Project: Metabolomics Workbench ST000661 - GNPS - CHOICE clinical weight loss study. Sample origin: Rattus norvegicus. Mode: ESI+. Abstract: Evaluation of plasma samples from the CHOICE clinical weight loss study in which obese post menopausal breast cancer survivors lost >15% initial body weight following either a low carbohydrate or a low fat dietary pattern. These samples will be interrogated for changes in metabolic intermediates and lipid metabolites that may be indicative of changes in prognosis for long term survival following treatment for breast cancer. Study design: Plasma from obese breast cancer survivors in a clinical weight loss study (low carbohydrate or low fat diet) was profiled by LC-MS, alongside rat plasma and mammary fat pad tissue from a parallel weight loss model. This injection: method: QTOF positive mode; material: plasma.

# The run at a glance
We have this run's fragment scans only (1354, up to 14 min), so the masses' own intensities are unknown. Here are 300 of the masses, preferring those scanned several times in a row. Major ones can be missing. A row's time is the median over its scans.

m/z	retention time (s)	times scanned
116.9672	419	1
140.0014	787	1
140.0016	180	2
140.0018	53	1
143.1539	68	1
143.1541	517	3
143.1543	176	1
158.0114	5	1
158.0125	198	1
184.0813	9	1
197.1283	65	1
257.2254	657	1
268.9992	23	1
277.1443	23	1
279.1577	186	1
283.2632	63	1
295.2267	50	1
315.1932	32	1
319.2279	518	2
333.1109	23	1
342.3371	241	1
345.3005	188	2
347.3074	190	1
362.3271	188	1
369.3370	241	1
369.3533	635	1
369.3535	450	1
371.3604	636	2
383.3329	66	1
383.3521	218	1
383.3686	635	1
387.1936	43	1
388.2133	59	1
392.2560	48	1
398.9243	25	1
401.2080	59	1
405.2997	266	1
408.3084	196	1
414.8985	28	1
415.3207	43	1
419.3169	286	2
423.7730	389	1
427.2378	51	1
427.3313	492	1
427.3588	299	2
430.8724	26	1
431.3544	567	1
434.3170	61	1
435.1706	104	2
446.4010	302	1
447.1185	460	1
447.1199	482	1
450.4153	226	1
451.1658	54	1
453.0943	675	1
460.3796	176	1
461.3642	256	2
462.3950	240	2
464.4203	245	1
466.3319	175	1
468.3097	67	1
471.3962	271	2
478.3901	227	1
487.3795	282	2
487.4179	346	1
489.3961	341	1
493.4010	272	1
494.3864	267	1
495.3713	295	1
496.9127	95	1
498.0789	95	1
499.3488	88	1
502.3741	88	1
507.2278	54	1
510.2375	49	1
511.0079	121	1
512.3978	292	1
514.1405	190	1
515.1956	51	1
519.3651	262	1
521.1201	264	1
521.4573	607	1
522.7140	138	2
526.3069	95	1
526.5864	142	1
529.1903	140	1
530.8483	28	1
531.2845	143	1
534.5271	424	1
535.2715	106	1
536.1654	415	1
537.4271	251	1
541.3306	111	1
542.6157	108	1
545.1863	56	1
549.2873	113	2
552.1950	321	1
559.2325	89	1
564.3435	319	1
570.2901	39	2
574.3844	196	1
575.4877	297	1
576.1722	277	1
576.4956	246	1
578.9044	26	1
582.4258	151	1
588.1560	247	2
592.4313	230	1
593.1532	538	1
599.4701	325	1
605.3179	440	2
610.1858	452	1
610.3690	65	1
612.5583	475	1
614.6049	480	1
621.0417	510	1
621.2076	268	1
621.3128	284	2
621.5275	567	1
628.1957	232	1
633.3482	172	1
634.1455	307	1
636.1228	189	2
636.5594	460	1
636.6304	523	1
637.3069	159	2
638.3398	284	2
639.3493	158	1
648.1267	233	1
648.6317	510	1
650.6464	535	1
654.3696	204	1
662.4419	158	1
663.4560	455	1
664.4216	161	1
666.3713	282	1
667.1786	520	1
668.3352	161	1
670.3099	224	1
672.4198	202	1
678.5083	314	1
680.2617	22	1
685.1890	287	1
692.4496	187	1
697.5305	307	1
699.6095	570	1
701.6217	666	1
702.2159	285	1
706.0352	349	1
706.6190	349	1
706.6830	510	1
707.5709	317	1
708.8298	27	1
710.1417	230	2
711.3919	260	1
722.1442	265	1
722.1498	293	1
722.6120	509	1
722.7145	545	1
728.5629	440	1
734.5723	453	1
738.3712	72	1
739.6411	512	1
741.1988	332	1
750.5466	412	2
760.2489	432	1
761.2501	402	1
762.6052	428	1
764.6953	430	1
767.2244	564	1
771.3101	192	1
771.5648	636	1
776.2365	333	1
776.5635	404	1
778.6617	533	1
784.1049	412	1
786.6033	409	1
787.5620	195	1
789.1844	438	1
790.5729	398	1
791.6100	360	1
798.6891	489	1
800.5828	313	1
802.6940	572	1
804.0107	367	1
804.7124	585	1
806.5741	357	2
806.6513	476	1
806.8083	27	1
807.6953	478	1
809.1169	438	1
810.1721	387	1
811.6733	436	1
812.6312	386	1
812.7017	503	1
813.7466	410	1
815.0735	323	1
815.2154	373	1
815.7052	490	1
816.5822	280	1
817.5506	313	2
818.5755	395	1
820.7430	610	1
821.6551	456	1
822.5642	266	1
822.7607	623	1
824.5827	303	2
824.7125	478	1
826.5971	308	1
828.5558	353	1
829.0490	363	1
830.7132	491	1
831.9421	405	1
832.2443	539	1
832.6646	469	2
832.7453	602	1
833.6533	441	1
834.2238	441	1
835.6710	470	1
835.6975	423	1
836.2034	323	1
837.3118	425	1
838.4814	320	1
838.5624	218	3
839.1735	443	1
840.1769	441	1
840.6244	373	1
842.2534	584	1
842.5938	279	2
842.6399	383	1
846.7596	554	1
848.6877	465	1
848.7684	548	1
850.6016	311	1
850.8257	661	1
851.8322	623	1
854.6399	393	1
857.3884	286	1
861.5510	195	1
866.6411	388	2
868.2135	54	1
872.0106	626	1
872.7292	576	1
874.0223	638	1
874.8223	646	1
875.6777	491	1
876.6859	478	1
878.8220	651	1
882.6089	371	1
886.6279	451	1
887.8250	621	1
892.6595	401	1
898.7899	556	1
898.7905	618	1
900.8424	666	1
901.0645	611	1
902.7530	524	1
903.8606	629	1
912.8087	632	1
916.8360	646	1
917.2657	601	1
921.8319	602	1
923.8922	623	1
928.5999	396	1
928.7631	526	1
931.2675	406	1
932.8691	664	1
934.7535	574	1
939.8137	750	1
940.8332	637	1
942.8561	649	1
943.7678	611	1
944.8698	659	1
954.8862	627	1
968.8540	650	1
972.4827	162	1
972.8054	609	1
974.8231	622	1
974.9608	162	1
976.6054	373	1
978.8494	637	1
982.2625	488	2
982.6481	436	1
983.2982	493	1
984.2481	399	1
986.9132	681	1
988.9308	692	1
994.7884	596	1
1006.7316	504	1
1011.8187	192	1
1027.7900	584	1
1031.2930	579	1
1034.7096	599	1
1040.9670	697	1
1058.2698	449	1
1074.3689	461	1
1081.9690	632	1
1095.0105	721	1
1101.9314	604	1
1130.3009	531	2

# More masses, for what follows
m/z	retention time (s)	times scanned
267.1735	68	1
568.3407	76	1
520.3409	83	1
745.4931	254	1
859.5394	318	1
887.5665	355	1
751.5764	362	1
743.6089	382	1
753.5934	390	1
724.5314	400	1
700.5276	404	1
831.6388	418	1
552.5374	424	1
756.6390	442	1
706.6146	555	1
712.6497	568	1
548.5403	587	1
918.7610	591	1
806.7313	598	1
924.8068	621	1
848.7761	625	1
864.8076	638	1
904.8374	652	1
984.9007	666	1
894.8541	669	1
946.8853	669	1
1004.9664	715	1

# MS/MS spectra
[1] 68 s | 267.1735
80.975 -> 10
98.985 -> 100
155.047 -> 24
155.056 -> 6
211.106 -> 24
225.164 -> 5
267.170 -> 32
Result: C12H27O4P, seen as [M+H]+; assigned to Tributyl phosphate, CCCCOP(=O)(OCCCC)OCCCC.
Possible structures for C12H27O4P [M+H]+ (probability): Tributyl phosphate, CCCCOP(=O)(OCCCC)OCCCC, p=92%; other, p=8%
Fragment ions: 80.975 H2O3P+; 98.985 H4O4P+; 155.047 C4H12O4P+; 267.170 precursor

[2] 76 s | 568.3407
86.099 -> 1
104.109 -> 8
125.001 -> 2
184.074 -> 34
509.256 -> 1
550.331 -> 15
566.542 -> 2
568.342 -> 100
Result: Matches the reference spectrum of LPC 22:6: C30H50NO7P, ion [M+H]+.
Fragment ions: 125.001 C2H6O4P+; 184.074 C5H15NO4P+; 550.331 C30H49NO6P+ loss of H2O; 568.342 precursor

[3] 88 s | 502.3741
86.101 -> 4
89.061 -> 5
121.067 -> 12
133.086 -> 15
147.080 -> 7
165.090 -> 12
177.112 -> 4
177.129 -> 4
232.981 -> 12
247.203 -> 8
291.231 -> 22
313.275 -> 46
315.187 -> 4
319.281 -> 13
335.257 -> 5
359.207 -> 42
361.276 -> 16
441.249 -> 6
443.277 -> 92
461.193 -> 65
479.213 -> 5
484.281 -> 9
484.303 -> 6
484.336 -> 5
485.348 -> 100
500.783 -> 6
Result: [M+NH4]+ of C27H48O7; best candidate, uncertain: CCCCCCCCCc1ccc(OCCOCCOCCOCCOCCOCCO)cc1.

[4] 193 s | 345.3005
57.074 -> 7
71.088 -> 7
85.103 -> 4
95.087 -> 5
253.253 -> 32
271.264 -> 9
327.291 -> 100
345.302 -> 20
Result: Tentatively the lipid MG 17:0 (C20H40O4, [M+H]+).
Fragment ions: 95.087 C7H11+; 253.253 C17H33O+ loss of C3H8O3; 271.264 C17H35O2+ loss of C3H6O2; 327.291 C20H39O3+ loss of H2O; 345.302 precursor

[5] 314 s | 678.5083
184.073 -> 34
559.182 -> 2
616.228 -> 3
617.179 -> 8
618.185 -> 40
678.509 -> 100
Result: Fragments are those of a phosphatidylcholine. Mass fits PC 28:0, C36H72NO8P, as [M+H]+.
Fragment ions: 184.073 C5H15NO4P+; 678.509 precursor

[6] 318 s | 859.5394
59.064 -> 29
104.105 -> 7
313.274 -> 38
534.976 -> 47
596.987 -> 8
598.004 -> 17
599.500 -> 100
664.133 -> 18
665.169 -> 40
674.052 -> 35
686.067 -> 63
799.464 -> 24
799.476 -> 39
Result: Likely the lipid PI 36:4 (C45H79O13P, [M+H]+).

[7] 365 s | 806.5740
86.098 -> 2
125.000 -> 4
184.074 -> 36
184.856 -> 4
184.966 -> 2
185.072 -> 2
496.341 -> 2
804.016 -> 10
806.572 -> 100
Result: Lipid: PC 38:6 (C46H80NO8P, [M+H]+). Only the total of carbons and double bonds is known.
Fragment ions: 125.000 C2H6O4P+; 184.074 C5H15NO4P+; 806.572 precursor

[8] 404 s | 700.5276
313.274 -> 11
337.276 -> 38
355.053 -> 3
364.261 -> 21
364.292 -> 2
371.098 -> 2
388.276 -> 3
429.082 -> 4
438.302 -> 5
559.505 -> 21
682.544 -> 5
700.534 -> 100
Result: Tentatively the lipid PE O-34:3 (C39H74NO7P, [M+H]+).
Fragment ions: 313.274 C19H37O3+; 337.276 C21H37O3+; 364.261 C18H39NO4P+; 438.302 C21H45NO6P+; 700.534 precursor

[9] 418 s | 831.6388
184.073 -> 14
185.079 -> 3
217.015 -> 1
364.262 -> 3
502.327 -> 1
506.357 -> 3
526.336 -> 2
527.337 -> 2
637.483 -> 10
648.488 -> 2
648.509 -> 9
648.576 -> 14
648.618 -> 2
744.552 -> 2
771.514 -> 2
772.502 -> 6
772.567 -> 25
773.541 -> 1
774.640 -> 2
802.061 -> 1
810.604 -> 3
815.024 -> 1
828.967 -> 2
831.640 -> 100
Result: Tentatively the lipid SM 42:4;O2 (C47H89N2O6P, [M+Na]+).
Fragment ions: 502.327 C24H50NNaO6P+; 506.357 C24H54NNaO6P+; 772.567 C44H80NNaO6P+ loss of C3H9N; 831.640 precursor

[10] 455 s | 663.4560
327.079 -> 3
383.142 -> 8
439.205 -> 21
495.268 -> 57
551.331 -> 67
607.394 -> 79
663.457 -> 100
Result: Level 2: Tris(2,4-di-tert-butylphenyl)phosphate | C42H63O4P | [M+H]+ | C(C)(C)(C)c1ccc(OP(=O)(Oc2ccc(C(C)(C)C)cc2C(C)(C)C)Oc2ccc(C(C)(C)C)cc2C(C)(C)C)c(C(C)(C)C)c1.
Fragment ions: 383.142 C22H24O4P+; 439.205 C26H32O4P+; 495.268 C30H40O4P+; 551.331 C34H48O4P+; 607.394 C38H56O4P+ loss of C4H8; 663.457 precursor

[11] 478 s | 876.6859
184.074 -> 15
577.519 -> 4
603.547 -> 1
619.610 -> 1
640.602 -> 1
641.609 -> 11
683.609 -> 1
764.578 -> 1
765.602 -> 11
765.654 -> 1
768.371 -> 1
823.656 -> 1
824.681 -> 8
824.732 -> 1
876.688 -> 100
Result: [M+H]+ of PC O-44:6, C52H94NO7P (rule-based lipid annotation). Only the total of carbons and double bonds is known.
Fragment ions: 184.074 C5H15NO4P+; 577.519 C37H69O4+; 603.547 C36H76O4P+; 765.654 C47H90O5P+; 823.656 C49H92O7P+ loss of C3H3N; 876.688 precursor

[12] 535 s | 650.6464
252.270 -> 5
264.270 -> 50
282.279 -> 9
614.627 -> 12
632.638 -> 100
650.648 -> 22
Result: ceramide; Cer 18:1;O2/24:0; C42H83NO3; [M+H]+.
Fragment ions: 252.270 C17H34N+; 264.270 C18H34N+; 282.279 C18H36NO+; 614.627 C42H80NO+ loss of 2 H2O; 632.638 C42H82NO2+ loss of H2O; 650.648 precursor

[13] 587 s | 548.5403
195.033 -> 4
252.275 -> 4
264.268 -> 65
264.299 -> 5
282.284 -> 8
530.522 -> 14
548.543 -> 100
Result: Cer 18:1;O2/18:0, C36H71NO3, [M+H-H2O]+; ceramide by its class-specific fragments. Double-bond positions are not determined.
Fragment ions: 264.268 C18H34N+; 548.543 precursor

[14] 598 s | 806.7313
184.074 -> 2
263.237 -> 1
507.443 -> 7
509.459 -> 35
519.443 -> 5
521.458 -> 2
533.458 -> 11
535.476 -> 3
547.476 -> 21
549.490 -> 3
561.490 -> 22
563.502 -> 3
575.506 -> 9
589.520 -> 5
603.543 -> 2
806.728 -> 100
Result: triacylglycerol; TG 47:2; C50H92O6; [M+NH4]+.
Fragment ions: 263.237 C18H31O+; 507.443 C32H59O4+; 509.459 C32H61O4+; 519.443 C33H59O4+; 521.458 C33H61O4+; 533.458 C34H61O4+; 535.476 C34H63O4+; 547.476 C35H63O4+; 549.490 C35H65O4+; 561.490 C36H65O4+; 563.502 C36H67O4+; 575.506 C37H67O4+; 589.520 C38H69O4+; 806.728 precursor

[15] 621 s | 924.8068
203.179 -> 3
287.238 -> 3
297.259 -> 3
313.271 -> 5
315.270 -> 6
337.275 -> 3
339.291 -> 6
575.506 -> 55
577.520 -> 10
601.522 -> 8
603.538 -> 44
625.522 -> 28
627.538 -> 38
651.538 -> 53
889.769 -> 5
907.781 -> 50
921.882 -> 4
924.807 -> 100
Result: Level 3: TG 56:6 | C59H102O6 | [M+NH4]+.
Fragment ions: 203.179 C15H23+; 287.238 C20H31O+; 297.259 C22H33+; 315.270 C22H35O+; 337.275 C21H37O3+; 339.291 C21H39O3+; 575.506 C37H67O4+; 577.520 C37H69O4+; 601.522 C39H69O4+; 603.538 C39H71O4+; 625.522 C41H69O4+; 627.538 C41H71O4+; 651.538 C43H71O4+; 889.769 C59H101O5+ loss of H2O + NH3; 907.781 C59H103O6+ loss of NH3; 924.807 precursor

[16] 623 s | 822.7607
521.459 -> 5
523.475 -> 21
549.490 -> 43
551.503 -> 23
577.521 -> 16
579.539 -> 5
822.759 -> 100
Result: Level 3: TG 48:1 | C51H96O6 | [M+NH4]+. Only the total of carbons and double bonds is known.
Fragment ions: 521.459 C33H61O4+; 523.475 C33H63O4+; 549.490 C35H65O4+; 551.503 C35H67O4+; 577.521 C37H69O4+; 579.539 C37H71O4+; 822.759 precursor

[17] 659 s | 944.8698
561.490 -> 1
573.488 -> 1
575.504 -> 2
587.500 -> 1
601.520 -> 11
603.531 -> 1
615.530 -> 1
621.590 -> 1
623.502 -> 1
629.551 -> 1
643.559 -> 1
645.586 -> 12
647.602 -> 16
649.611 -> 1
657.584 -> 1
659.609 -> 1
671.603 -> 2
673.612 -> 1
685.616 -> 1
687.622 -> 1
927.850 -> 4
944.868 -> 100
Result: triacylglycerol; TG 57:3; C60H110O6; [M+NH4]+.
Fragment ions: 561.490 C36H65O4+; 573.488 C37H65O4+; 575.504 C37H67O4+; 601.520 C39H69O4+; 629.551 C41H73O4+; 645.586 C42H77O4+; 647.602 C42H79O4+; 649.611 C42H81O4+; 657.584 C43H77O4+; 671.603 C44H79O4+; 673.612 C44H81O4+; 685.616 C45H81O4+; 944.868 precursor

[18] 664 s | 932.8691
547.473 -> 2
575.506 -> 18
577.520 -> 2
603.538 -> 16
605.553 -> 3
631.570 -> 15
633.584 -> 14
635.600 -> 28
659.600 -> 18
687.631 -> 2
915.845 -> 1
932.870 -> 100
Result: triacylglycerol; TG 56:2; C59H110O6; [M+NH4]+. Only the total of carbons and double bonds is known.
Fragment ions: 547.473 C35H63O4+; 575.506 C37H67O4+; 577.520 C37H69O4+; 603.538 C39H71O4+; 605.553 C39H73O4+; 631.570 C41H75O4+; 633.584 C41H77O4+; 635.600 C41H79O4+; 659.600 C43H79O4+; 687.631 C45H83O4+; 915.845 C59H111O6+ loss of NH3; 932.870 precursor

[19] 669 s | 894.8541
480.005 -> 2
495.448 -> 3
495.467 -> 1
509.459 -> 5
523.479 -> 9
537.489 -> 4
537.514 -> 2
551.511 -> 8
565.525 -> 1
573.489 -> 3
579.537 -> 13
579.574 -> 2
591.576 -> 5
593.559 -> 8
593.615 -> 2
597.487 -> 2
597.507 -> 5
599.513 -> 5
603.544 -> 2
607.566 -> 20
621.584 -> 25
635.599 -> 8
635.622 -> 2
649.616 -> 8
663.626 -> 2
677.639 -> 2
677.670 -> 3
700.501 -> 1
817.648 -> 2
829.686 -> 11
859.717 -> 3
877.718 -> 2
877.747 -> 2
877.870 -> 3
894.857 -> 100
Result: triacylglycerol; TG 53:0; C56H108O6; [M+NH4]+. Only the total of carbons and double bonds is known.
Fragment ions: 509.459 C32H61O4+; 537.489 C34H65O4+; 579.537 C37H71O4+; 579.574 C38H75O3+; 591.576 C39H75O3+; 597.507 C36H69O6+; 607.566 C39H75O4+; 621.584 C40H77O4+; 635.599 C41H79O4+; 649.616 C42H81O4+; 663.626 C43H83O4+; 894.857 precursor

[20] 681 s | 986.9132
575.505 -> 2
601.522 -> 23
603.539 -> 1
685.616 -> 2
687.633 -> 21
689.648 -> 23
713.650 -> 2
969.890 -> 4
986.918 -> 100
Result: triacylglycerol; TG 60:3; C63H116O6; [M+NH4]+.
Fragment ions: 575.505 C37H67O4+; 601.522 C39H69O4+; 603.539 C39H71O4+; 685.616 C45H81O4+; 687.633 C45H83O4+; 689.648 C45H85O4+; 713.650 C47H85O4+; 969.890 C63H117O6+ loss of NH3; 986.918 precursor

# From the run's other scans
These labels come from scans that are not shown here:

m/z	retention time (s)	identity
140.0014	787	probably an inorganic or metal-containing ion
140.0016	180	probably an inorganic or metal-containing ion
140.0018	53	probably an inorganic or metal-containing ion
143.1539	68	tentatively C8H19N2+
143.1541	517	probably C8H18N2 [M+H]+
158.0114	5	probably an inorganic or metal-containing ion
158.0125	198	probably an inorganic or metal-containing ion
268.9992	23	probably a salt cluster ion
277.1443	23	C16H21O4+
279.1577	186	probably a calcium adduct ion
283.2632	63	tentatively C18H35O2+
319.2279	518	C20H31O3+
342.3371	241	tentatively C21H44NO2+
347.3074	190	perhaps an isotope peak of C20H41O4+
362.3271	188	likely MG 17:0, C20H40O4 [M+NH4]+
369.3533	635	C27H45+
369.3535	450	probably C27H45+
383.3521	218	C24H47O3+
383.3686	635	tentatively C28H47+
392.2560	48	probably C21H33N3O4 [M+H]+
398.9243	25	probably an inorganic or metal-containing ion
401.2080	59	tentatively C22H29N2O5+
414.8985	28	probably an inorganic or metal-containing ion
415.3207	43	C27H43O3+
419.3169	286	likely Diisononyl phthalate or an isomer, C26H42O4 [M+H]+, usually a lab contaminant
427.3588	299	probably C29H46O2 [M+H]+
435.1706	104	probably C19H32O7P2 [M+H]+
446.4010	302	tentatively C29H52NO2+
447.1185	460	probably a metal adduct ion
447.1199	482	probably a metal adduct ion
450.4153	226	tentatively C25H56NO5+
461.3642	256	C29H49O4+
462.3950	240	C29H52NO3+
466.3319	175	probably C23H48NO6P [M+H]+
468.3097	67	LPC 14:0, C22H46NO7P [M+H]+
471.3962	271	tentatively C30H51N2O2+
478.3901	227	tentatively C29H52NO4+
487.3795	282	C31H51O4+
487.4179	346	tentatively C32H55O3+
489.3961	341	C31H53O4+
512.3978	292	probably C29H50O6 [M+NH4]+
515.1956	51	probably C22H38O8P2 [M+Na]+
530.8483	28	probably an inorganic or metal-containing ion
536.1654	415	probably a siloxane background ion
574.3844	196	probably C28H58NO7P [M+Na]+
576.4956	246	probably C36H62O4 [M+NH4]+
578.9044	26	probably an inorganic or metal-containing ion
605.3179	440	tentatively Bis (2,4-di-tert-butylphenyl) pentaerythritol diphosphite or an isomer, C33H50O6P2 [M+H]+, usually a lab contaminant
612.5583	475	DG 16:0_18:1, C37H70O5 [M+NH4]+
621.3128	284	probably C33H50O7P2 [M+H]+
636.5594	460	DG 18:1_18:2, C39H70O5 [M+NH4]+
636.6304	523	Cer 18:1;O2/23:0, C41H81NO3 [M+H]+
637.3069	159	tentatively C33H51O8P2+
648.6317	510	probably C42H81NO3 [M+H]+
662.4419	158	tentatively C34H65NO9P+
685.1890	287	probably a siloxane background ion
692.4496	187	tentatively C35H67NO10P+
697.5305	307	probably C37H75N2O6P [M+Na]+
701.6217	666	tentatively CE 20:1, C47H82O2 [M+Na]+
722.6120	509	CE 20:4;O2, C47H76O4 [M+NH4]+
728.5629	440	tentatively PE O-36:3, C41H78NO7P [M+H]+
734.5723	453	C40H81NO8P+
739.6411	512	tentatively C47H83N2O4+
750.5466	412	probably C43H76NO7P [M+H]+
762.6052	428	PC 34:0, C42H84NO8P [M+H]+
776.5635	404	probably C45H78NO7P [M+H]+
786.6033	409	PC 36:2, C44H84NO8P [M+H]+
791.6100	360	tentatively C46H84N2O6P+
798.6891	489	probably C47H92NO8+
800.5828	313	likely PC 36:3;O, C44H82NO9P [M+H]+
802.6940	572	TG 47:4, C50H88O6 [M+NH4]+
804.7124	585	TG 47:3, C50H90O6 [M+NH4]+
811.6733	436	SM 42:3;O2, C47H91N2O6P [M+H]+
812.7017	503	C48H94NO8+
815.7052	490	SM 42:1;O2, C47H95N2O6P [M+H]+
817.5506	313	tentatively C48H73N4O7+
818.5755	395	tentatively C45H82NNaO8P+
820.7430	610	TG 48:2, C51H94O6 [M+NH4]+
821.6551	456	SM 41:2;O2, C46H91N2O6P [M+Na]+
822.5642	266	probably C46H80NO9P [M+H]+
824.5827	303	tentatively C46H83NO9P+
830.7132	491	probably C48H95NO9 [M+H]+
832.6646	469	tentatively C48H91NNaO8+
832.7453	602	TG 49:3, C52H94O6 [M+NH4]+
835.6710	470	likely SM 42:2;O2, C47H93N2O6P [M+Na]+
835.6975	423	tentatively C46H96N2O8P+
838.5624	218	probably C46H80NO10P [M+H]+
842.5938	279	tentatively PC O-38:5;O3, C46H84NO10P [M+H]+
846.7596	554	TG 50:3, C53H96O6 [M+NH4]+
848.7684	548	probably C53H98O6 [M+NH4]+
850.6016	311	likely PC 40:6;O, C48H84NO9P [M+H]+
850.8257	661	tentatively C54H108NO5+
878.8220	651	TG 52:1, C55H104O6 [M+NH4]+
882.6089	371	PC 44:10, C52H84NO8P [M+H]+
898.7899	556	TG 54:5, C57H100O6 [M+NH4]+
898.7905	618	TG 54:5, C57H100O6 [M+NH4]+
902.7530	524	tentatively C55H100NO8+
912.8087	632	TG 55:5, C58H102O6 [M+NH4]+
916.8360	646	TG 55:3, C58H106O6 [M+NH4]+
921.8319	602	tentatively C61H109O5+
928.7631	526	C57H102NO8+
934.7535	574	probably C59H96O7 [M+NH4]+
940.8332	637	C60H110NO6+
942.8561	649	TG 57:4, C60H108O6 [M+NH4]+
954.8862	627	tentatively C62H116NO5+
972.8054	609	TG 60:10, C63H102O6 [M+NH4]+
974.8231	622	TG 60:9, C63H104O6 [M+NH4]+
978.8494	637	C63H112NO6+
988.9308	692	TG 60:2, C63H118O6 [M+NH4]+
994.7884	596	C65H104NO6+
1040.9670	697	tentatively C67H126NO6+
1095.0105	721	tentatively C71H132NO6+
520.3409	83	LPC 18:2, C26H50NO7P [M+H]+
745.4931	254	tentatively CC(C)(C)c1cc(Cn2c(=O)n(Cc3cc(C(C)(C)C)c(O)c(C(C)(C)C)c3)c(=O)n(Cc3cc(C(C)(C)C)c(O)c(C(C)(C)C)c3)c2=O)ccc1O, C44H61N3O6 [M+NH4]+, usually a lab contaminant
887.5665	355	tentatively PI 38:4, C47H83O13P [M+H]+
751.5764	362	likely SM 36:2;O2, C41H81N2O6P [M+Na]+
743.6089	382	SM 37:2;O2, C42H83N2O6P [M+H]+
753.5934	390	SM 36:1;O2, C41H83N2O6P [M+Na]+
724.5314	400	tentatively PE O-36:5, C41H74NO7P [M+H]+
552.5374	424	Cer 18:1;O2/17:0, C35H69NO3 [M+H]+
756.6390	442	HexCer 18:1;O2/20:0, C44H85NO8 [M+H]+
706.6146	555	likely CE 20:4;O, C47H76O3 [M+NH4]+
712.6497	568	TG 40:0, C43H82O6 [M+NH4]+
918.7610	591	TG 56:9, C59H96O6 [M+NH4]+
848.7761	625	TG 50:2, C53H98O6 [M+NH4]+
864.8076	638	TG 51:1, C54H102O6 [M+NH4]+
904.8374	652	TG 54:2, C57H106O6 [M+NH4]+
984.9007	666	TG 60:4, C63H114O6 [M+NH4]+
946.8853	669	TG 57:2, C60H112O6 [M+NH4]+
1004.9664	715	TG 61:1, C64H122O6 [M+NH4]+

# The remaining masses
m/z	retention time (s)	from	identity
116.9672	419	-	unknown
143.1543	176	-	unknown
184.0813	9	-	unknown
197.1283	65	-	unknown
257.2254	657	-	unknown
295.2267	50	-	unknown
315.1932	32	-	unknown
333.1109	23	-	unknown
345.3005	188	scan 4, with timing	probably [M+H]+ of the molecule that gives 362.3271 (likely MG 17:0)
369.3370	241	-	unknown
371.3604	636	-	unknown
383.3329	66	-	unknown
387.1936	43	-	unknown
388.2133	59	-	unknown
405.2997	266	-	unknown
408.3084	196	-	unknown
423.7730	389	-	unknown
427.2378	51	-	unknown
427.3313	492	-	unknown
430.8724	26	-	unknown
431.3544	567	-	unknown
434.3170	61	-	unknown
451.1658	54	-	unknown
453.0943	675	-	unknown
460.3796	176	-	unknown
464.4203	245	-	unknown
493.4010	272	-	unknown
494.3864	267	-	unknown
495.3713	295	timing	probably [M+H]+ of the molecule that gives 512.3978 (C29H50O6)
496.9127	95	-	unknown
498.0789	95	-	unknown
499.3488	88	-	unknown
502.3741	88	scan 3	tentatively CCCCCCCCCc1ccc(OCCOCCOCCOCCOCCOCCO)cc1, C27H48O7 [M+NH4]+, usually a lab contaminant
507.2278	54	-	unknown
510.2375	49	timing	probably [M+NH4]+ of the molecule that gives 515.1956 (C22H38O8P2)
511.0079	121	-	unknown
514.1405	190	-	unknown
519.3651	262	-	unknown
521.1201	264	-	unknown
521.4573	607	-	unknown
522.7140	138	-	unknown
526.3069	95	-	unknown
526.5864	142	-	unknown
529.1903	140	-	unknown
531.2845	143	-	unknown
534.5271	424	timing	probably [M+H-H2O]+ of the molecule that gives 552.5374 (Cer 18:1;O2/17:0)
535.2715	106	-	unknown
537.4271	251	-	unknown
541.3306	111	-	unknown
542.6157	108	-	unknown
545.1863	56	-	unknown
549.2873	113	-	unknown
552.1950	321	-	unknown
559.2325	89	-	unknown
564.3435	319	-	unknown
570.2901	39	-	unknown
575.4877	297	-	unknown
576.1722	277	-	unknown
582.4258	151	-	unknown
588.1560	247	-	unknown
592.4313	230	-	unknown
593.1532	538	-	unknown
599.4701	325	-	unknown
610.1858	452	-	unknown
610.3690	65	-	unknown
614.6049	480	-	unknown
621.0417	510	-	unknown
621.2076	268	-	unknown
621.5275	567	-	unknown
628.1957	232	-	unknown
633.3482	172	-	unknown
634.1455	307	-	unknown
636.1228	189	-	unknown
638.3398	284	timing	probably [M+NH4]+ of the molecule that gives 621.3128 (C33H50O7P2)
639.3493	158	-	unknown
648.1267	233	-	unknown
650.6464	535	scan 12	Cer 18:1;O2/24:0, C42H83NO3 [M+H]+
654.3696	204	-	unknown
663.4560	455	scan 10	putatively Tris(2,4-di-tert-butylphenyl)phosphate, C42H63O4P [M+H]+, usually a lab contaminant
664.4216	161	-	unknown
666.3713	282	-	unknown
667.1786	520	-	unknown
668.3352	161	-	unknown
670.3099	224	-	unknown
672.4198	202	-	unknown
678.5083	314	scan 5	PC 28:0, C36H72NO8P [M+H]+
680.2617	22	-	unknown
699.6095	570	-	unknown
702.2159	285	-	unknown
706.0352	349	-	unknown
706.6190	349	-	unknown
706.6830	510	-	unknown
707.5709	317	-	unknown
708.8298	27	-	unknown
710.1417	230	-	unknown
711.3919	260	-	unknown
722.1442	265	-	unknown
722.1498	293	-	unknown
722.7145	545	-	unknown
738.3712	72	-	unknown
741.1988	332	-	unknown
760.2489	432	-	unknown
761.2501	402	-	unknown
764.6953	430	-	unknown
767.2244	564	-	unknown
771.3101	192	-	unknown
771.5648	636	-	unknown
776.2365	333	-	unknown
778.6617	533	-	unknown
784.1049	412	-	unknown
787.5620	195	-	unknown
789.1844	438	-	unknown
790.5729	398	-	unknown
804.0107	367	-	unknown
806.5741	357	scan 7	PC 38:6, C46H80NO8P [M+H]+
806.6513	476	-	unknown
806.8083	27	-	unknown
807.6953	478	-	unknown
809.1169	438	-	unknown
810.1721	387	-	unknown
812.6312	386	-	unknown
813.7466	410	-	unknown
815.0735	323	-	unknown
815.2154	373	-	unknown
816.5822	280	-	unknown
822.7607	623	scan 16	TG 48:1, C51H96O6 [M+NH4]+
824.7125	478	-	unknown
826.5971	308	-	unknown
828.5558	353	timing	probably [M+Na]+ of the molecule that gives 806.5741 (PC 38:6)
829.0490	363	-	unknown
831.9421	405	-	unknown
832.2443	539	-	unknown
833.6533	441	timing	probably [M+Na]+ of the molecule that gives 811.6733 (SM 42:3;O2)
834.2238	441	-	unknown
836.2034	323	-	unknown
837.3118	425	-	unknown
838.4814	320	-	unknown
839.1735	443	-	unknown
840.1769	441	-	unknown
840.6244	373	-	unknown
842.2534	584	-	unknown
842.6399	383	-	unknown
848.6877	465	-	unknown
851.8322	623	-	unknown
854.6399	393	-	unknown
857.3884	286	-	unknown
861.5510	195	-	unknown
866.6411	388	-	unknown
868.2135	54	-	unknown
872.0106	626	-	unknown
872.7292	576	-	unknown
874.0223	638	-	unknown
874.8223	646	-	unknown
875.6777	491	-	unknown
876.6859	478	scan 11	PC O-44:6, C52H94NO7P [M+H]+
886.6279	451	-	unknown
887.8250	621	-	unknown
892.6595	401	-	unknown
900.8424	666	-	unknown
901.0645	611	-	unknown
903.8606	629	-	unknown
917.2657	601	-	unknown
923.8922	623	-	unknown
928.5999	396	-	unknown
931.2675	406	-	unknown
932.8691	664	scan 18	TG 56:2, C59H110O6 [M+NH4]+
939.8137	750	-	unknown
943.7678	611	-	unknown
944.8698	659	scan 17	TG 57:3, C60H110O6 [M+NH4]+
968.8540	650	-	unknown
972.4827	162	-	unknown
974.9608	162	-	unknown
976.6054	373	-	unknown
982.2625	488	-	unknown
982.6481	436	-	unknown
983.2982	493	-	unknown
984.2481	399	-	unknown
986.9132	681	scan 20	TG 60:3, C63H116O6 [M+NH4]+
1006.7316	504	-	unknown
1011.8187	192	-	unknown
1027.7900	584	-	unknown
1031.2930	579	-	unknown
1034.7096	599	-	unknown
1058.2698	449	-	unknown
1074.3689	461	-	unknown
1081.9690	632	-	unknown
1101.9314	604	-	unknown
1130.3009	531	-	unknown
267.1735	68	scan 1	Tributyl phosphate, C12H27O4P [M+H]+, usually a lab contaminant
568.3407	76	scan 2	putatively LPC 22:6, C30H50NO7P [M+H]+
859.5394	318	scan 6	likely PI 36:4, C45H79O13P [M+H]+
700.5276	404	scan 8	tentatively PE O-34:3, C39H74NO7P [M+H]+
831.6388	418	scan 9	tentatively SM 42:4;O2, C47H89N2O6P [M+Na]+
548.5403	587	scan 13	Cer 18:1;O2/18:0, C36H71NO3 [M+H-H2O]+
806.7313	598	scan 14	TG 47:2, C50H92O6 [M+NH4]+
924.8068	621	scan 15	TG 56:6, C59H102O6 [M+NH4]+
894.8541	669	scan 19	TG 53:0, C56H108O6 [M+NH4]+

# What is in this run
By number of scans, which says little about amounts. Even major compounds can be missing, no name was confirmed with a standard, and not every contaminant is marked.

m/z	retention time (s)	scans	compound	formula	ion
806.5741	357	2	PC 38:6	C46H80NO8P	[M+H]+
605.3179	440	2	tentatively Bis (2,4-di-tert-butylphenyl) pentaerythritol diphosphite or an isomer, usually a lab contaminant	C33H50O6P2	[M+H]+
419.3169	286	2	likely Diisononyl phthalate or an isomer, usually a lab contaminant	C26H42O4	[M+H]+
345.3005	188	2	likely MG 17:0	C20H40O4	probably [M+H]+
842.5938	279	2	tentatively PC O-38:5;O3	C46H84NO10P	[M+H]+
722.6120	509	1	CE 20:4;O2	C47H76O4	[M+NH4]+
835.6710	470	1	likely SM 42:2;O2	C47H93N2O6P	[M+Na]+
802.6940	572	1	TG 47:4	C50H88O6	[M+NH4]+
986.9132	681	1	TG 60:3	C63H116O6	[M+NH4]+
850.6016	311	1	likely PC 40:6;O	C48H84NO9P	[M+H]+
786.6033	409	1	PC 36:2	C44H84NO8P	[M+H]+
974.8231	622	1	TG 60:9	C63H104O6	[M+NH4]+
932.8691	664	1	TG 56:2	C59H110O6	[M+NH4]+
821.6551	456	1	SM 41:2;O2	C46H91N2O6P	[M+Na]+
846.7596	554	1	TG 50:3	C53H96O6	[M+NH4]+
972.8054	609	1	TG 60:10	C63H102O6	[M+NH4]+
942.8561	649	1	TG 57:4	C60H108O6	[M+NH4]+
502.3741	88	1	tentatively CCCCCCCCCc1ccc(OCCOCCOCCOCCOCCOCCO)cc1, usually a lab contaminant	C27H48O7	[M+NH4]+
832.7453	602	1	TG 49:3	C52H94O6	[M+NH4]+
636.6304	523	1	Cer 18:1;O2/23:0	C41H81NO3	[M+H]+
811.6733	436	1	SM 42:3;O2	C47H91N2O6P	[M+H]+
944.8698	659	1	TG 57:3	C60H110O6	[M+NH4]+
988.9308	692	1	TG 60:2	C63H118O6	[M+NH4]+
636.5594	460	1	DG 18:1_18:2	C39H70O5	[M+NH4]+
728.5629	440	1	tentatively PE O-36:3	C41H78NO7P	[M+H]+
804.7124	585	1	TG 47:3	C50H90O6	[M+NH4]+
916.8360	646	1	TG 55:3	C58H106O6	[M+NH4]+
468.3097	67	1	LPC 14:0	C22H46NO7P	[M+H]+
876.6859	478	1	PC O-44:6	C52H94NO7P	[M+H]+
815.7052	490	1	SM 42:1;O2	C47H95N2O6P	[M+H]+
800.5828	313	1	likely PC 36:3;O	C44H82NO9P	[M+H]+
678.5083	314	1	PC 28:0	C36H72NO8P	[M+H]+
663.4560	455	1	putatively Tris(2,4-di-tert-butylphenyl)phosphate, usually a lab contaminant	C42H63O4P	[M+H]+
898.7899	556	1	TG 54:5	C57H100O6	[M+NH4]+
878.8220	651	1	TG 52:1	C55H104O6	[M+NH4]+
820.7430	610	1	TG 48:2	C51H94O6	[M+NH4]+
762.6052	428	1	PC 34:0	C42H84NO8P	[M+H]+
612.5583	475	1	DG 16:0_18:1	C37H70O5	[M+NH4]+
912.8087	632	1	TG 55:5	C58H102O6	[M+NH4]+
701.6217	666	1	tentatively CE 20:1	C47H82O2	[M+Na]+
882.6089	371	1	PC 44:10	C52H84NO8P	[M+H]+
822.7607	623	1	TG 48:1	C51H96O6	[M+NH4]+
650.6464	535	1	Cer 18:1;O2/24:0	C42H83NO3	[M+H]+
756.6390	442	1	HexCer 18:1;O2/20:0	C44H85NO8	[M+H]+
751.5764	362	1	likely SM 36:2;O2	C41H81N2O6P	[M+Na]+
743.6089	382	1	SM 37:2;O2	C42H83N2O6P	[M+H]+
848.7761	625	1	TG 50:2	C53H98O6	[M+NH4]+
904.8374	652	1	TG 54:2	C57H106O6	[M+NH4]+
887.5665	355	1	tentatively PI 38:4	C47H83O13P	[M+H]+
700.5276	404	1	tentatively PE O-34:3	C39H74NO7P	[M+H]+
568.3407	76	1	putatively LPC 22:6	C30H50NO7P	[M+H]+
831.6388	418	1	tentatively SM 42:4;O2	C47H89N2O6P	[M+Na]+
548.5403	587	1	Cer 18:1;O2/18:0	C36H71NO3	[M+H-H2O]+
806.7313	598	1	TG 47:2	C50H92O6	[M+NH4]+
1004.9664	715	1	TG 61:1	C64H122O6	[M+NH4]+
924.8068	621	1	TG 56:6	C59H102O6	[M+NH4]+
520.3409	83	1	LPC 18:2	C26H50NO7P	[M+H]+
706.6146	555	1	likely CE 20:4;O	C47H76O3	[M+NH4]+
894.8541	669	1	TG 53:0	C56H108O6	[M+NH4]+
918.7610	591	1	TG 56:9	C59H96O6	[M+NH4]+
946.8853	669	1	TG 57:2	C60H112O6	[M+NH4]+
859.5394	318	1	likely PI 36:4	C45H79O13P	[M+H]+
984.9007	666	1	TG 60:4	C63H114O6	[M+NH4]+
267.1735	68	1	Tributyl phosphate, usually a lab contaminant	C12H27O4P	[M+H]+
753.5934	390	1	SM 36:1;O2	C41H83N2O6P	[M+Na]+
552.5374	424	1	Cer 18:1;O2/17:0	C35H69NO3	[M+H]+
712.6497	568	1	TG 40:0	C43H82O6	[M+NH4]+
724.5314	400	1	tentatively PE O-36:5	C41H74NO7P	[M+H]+
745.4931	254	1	tentatively CC(C)(C)c1cc(Cn2c(=O)n(Cc3cc(C(C)(C)C)c(O)c(C(C)(C)C)c3)c(=O)n(Cc3cc(C(C)(C)C)c(O)c(C(C)(C)C)c3)c2=O)ccc1O, usually a lab contaminant	C44H61N3O6	[M+NH4]+
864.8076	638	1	TG 51:1	C54H102O6	[M+NH4]+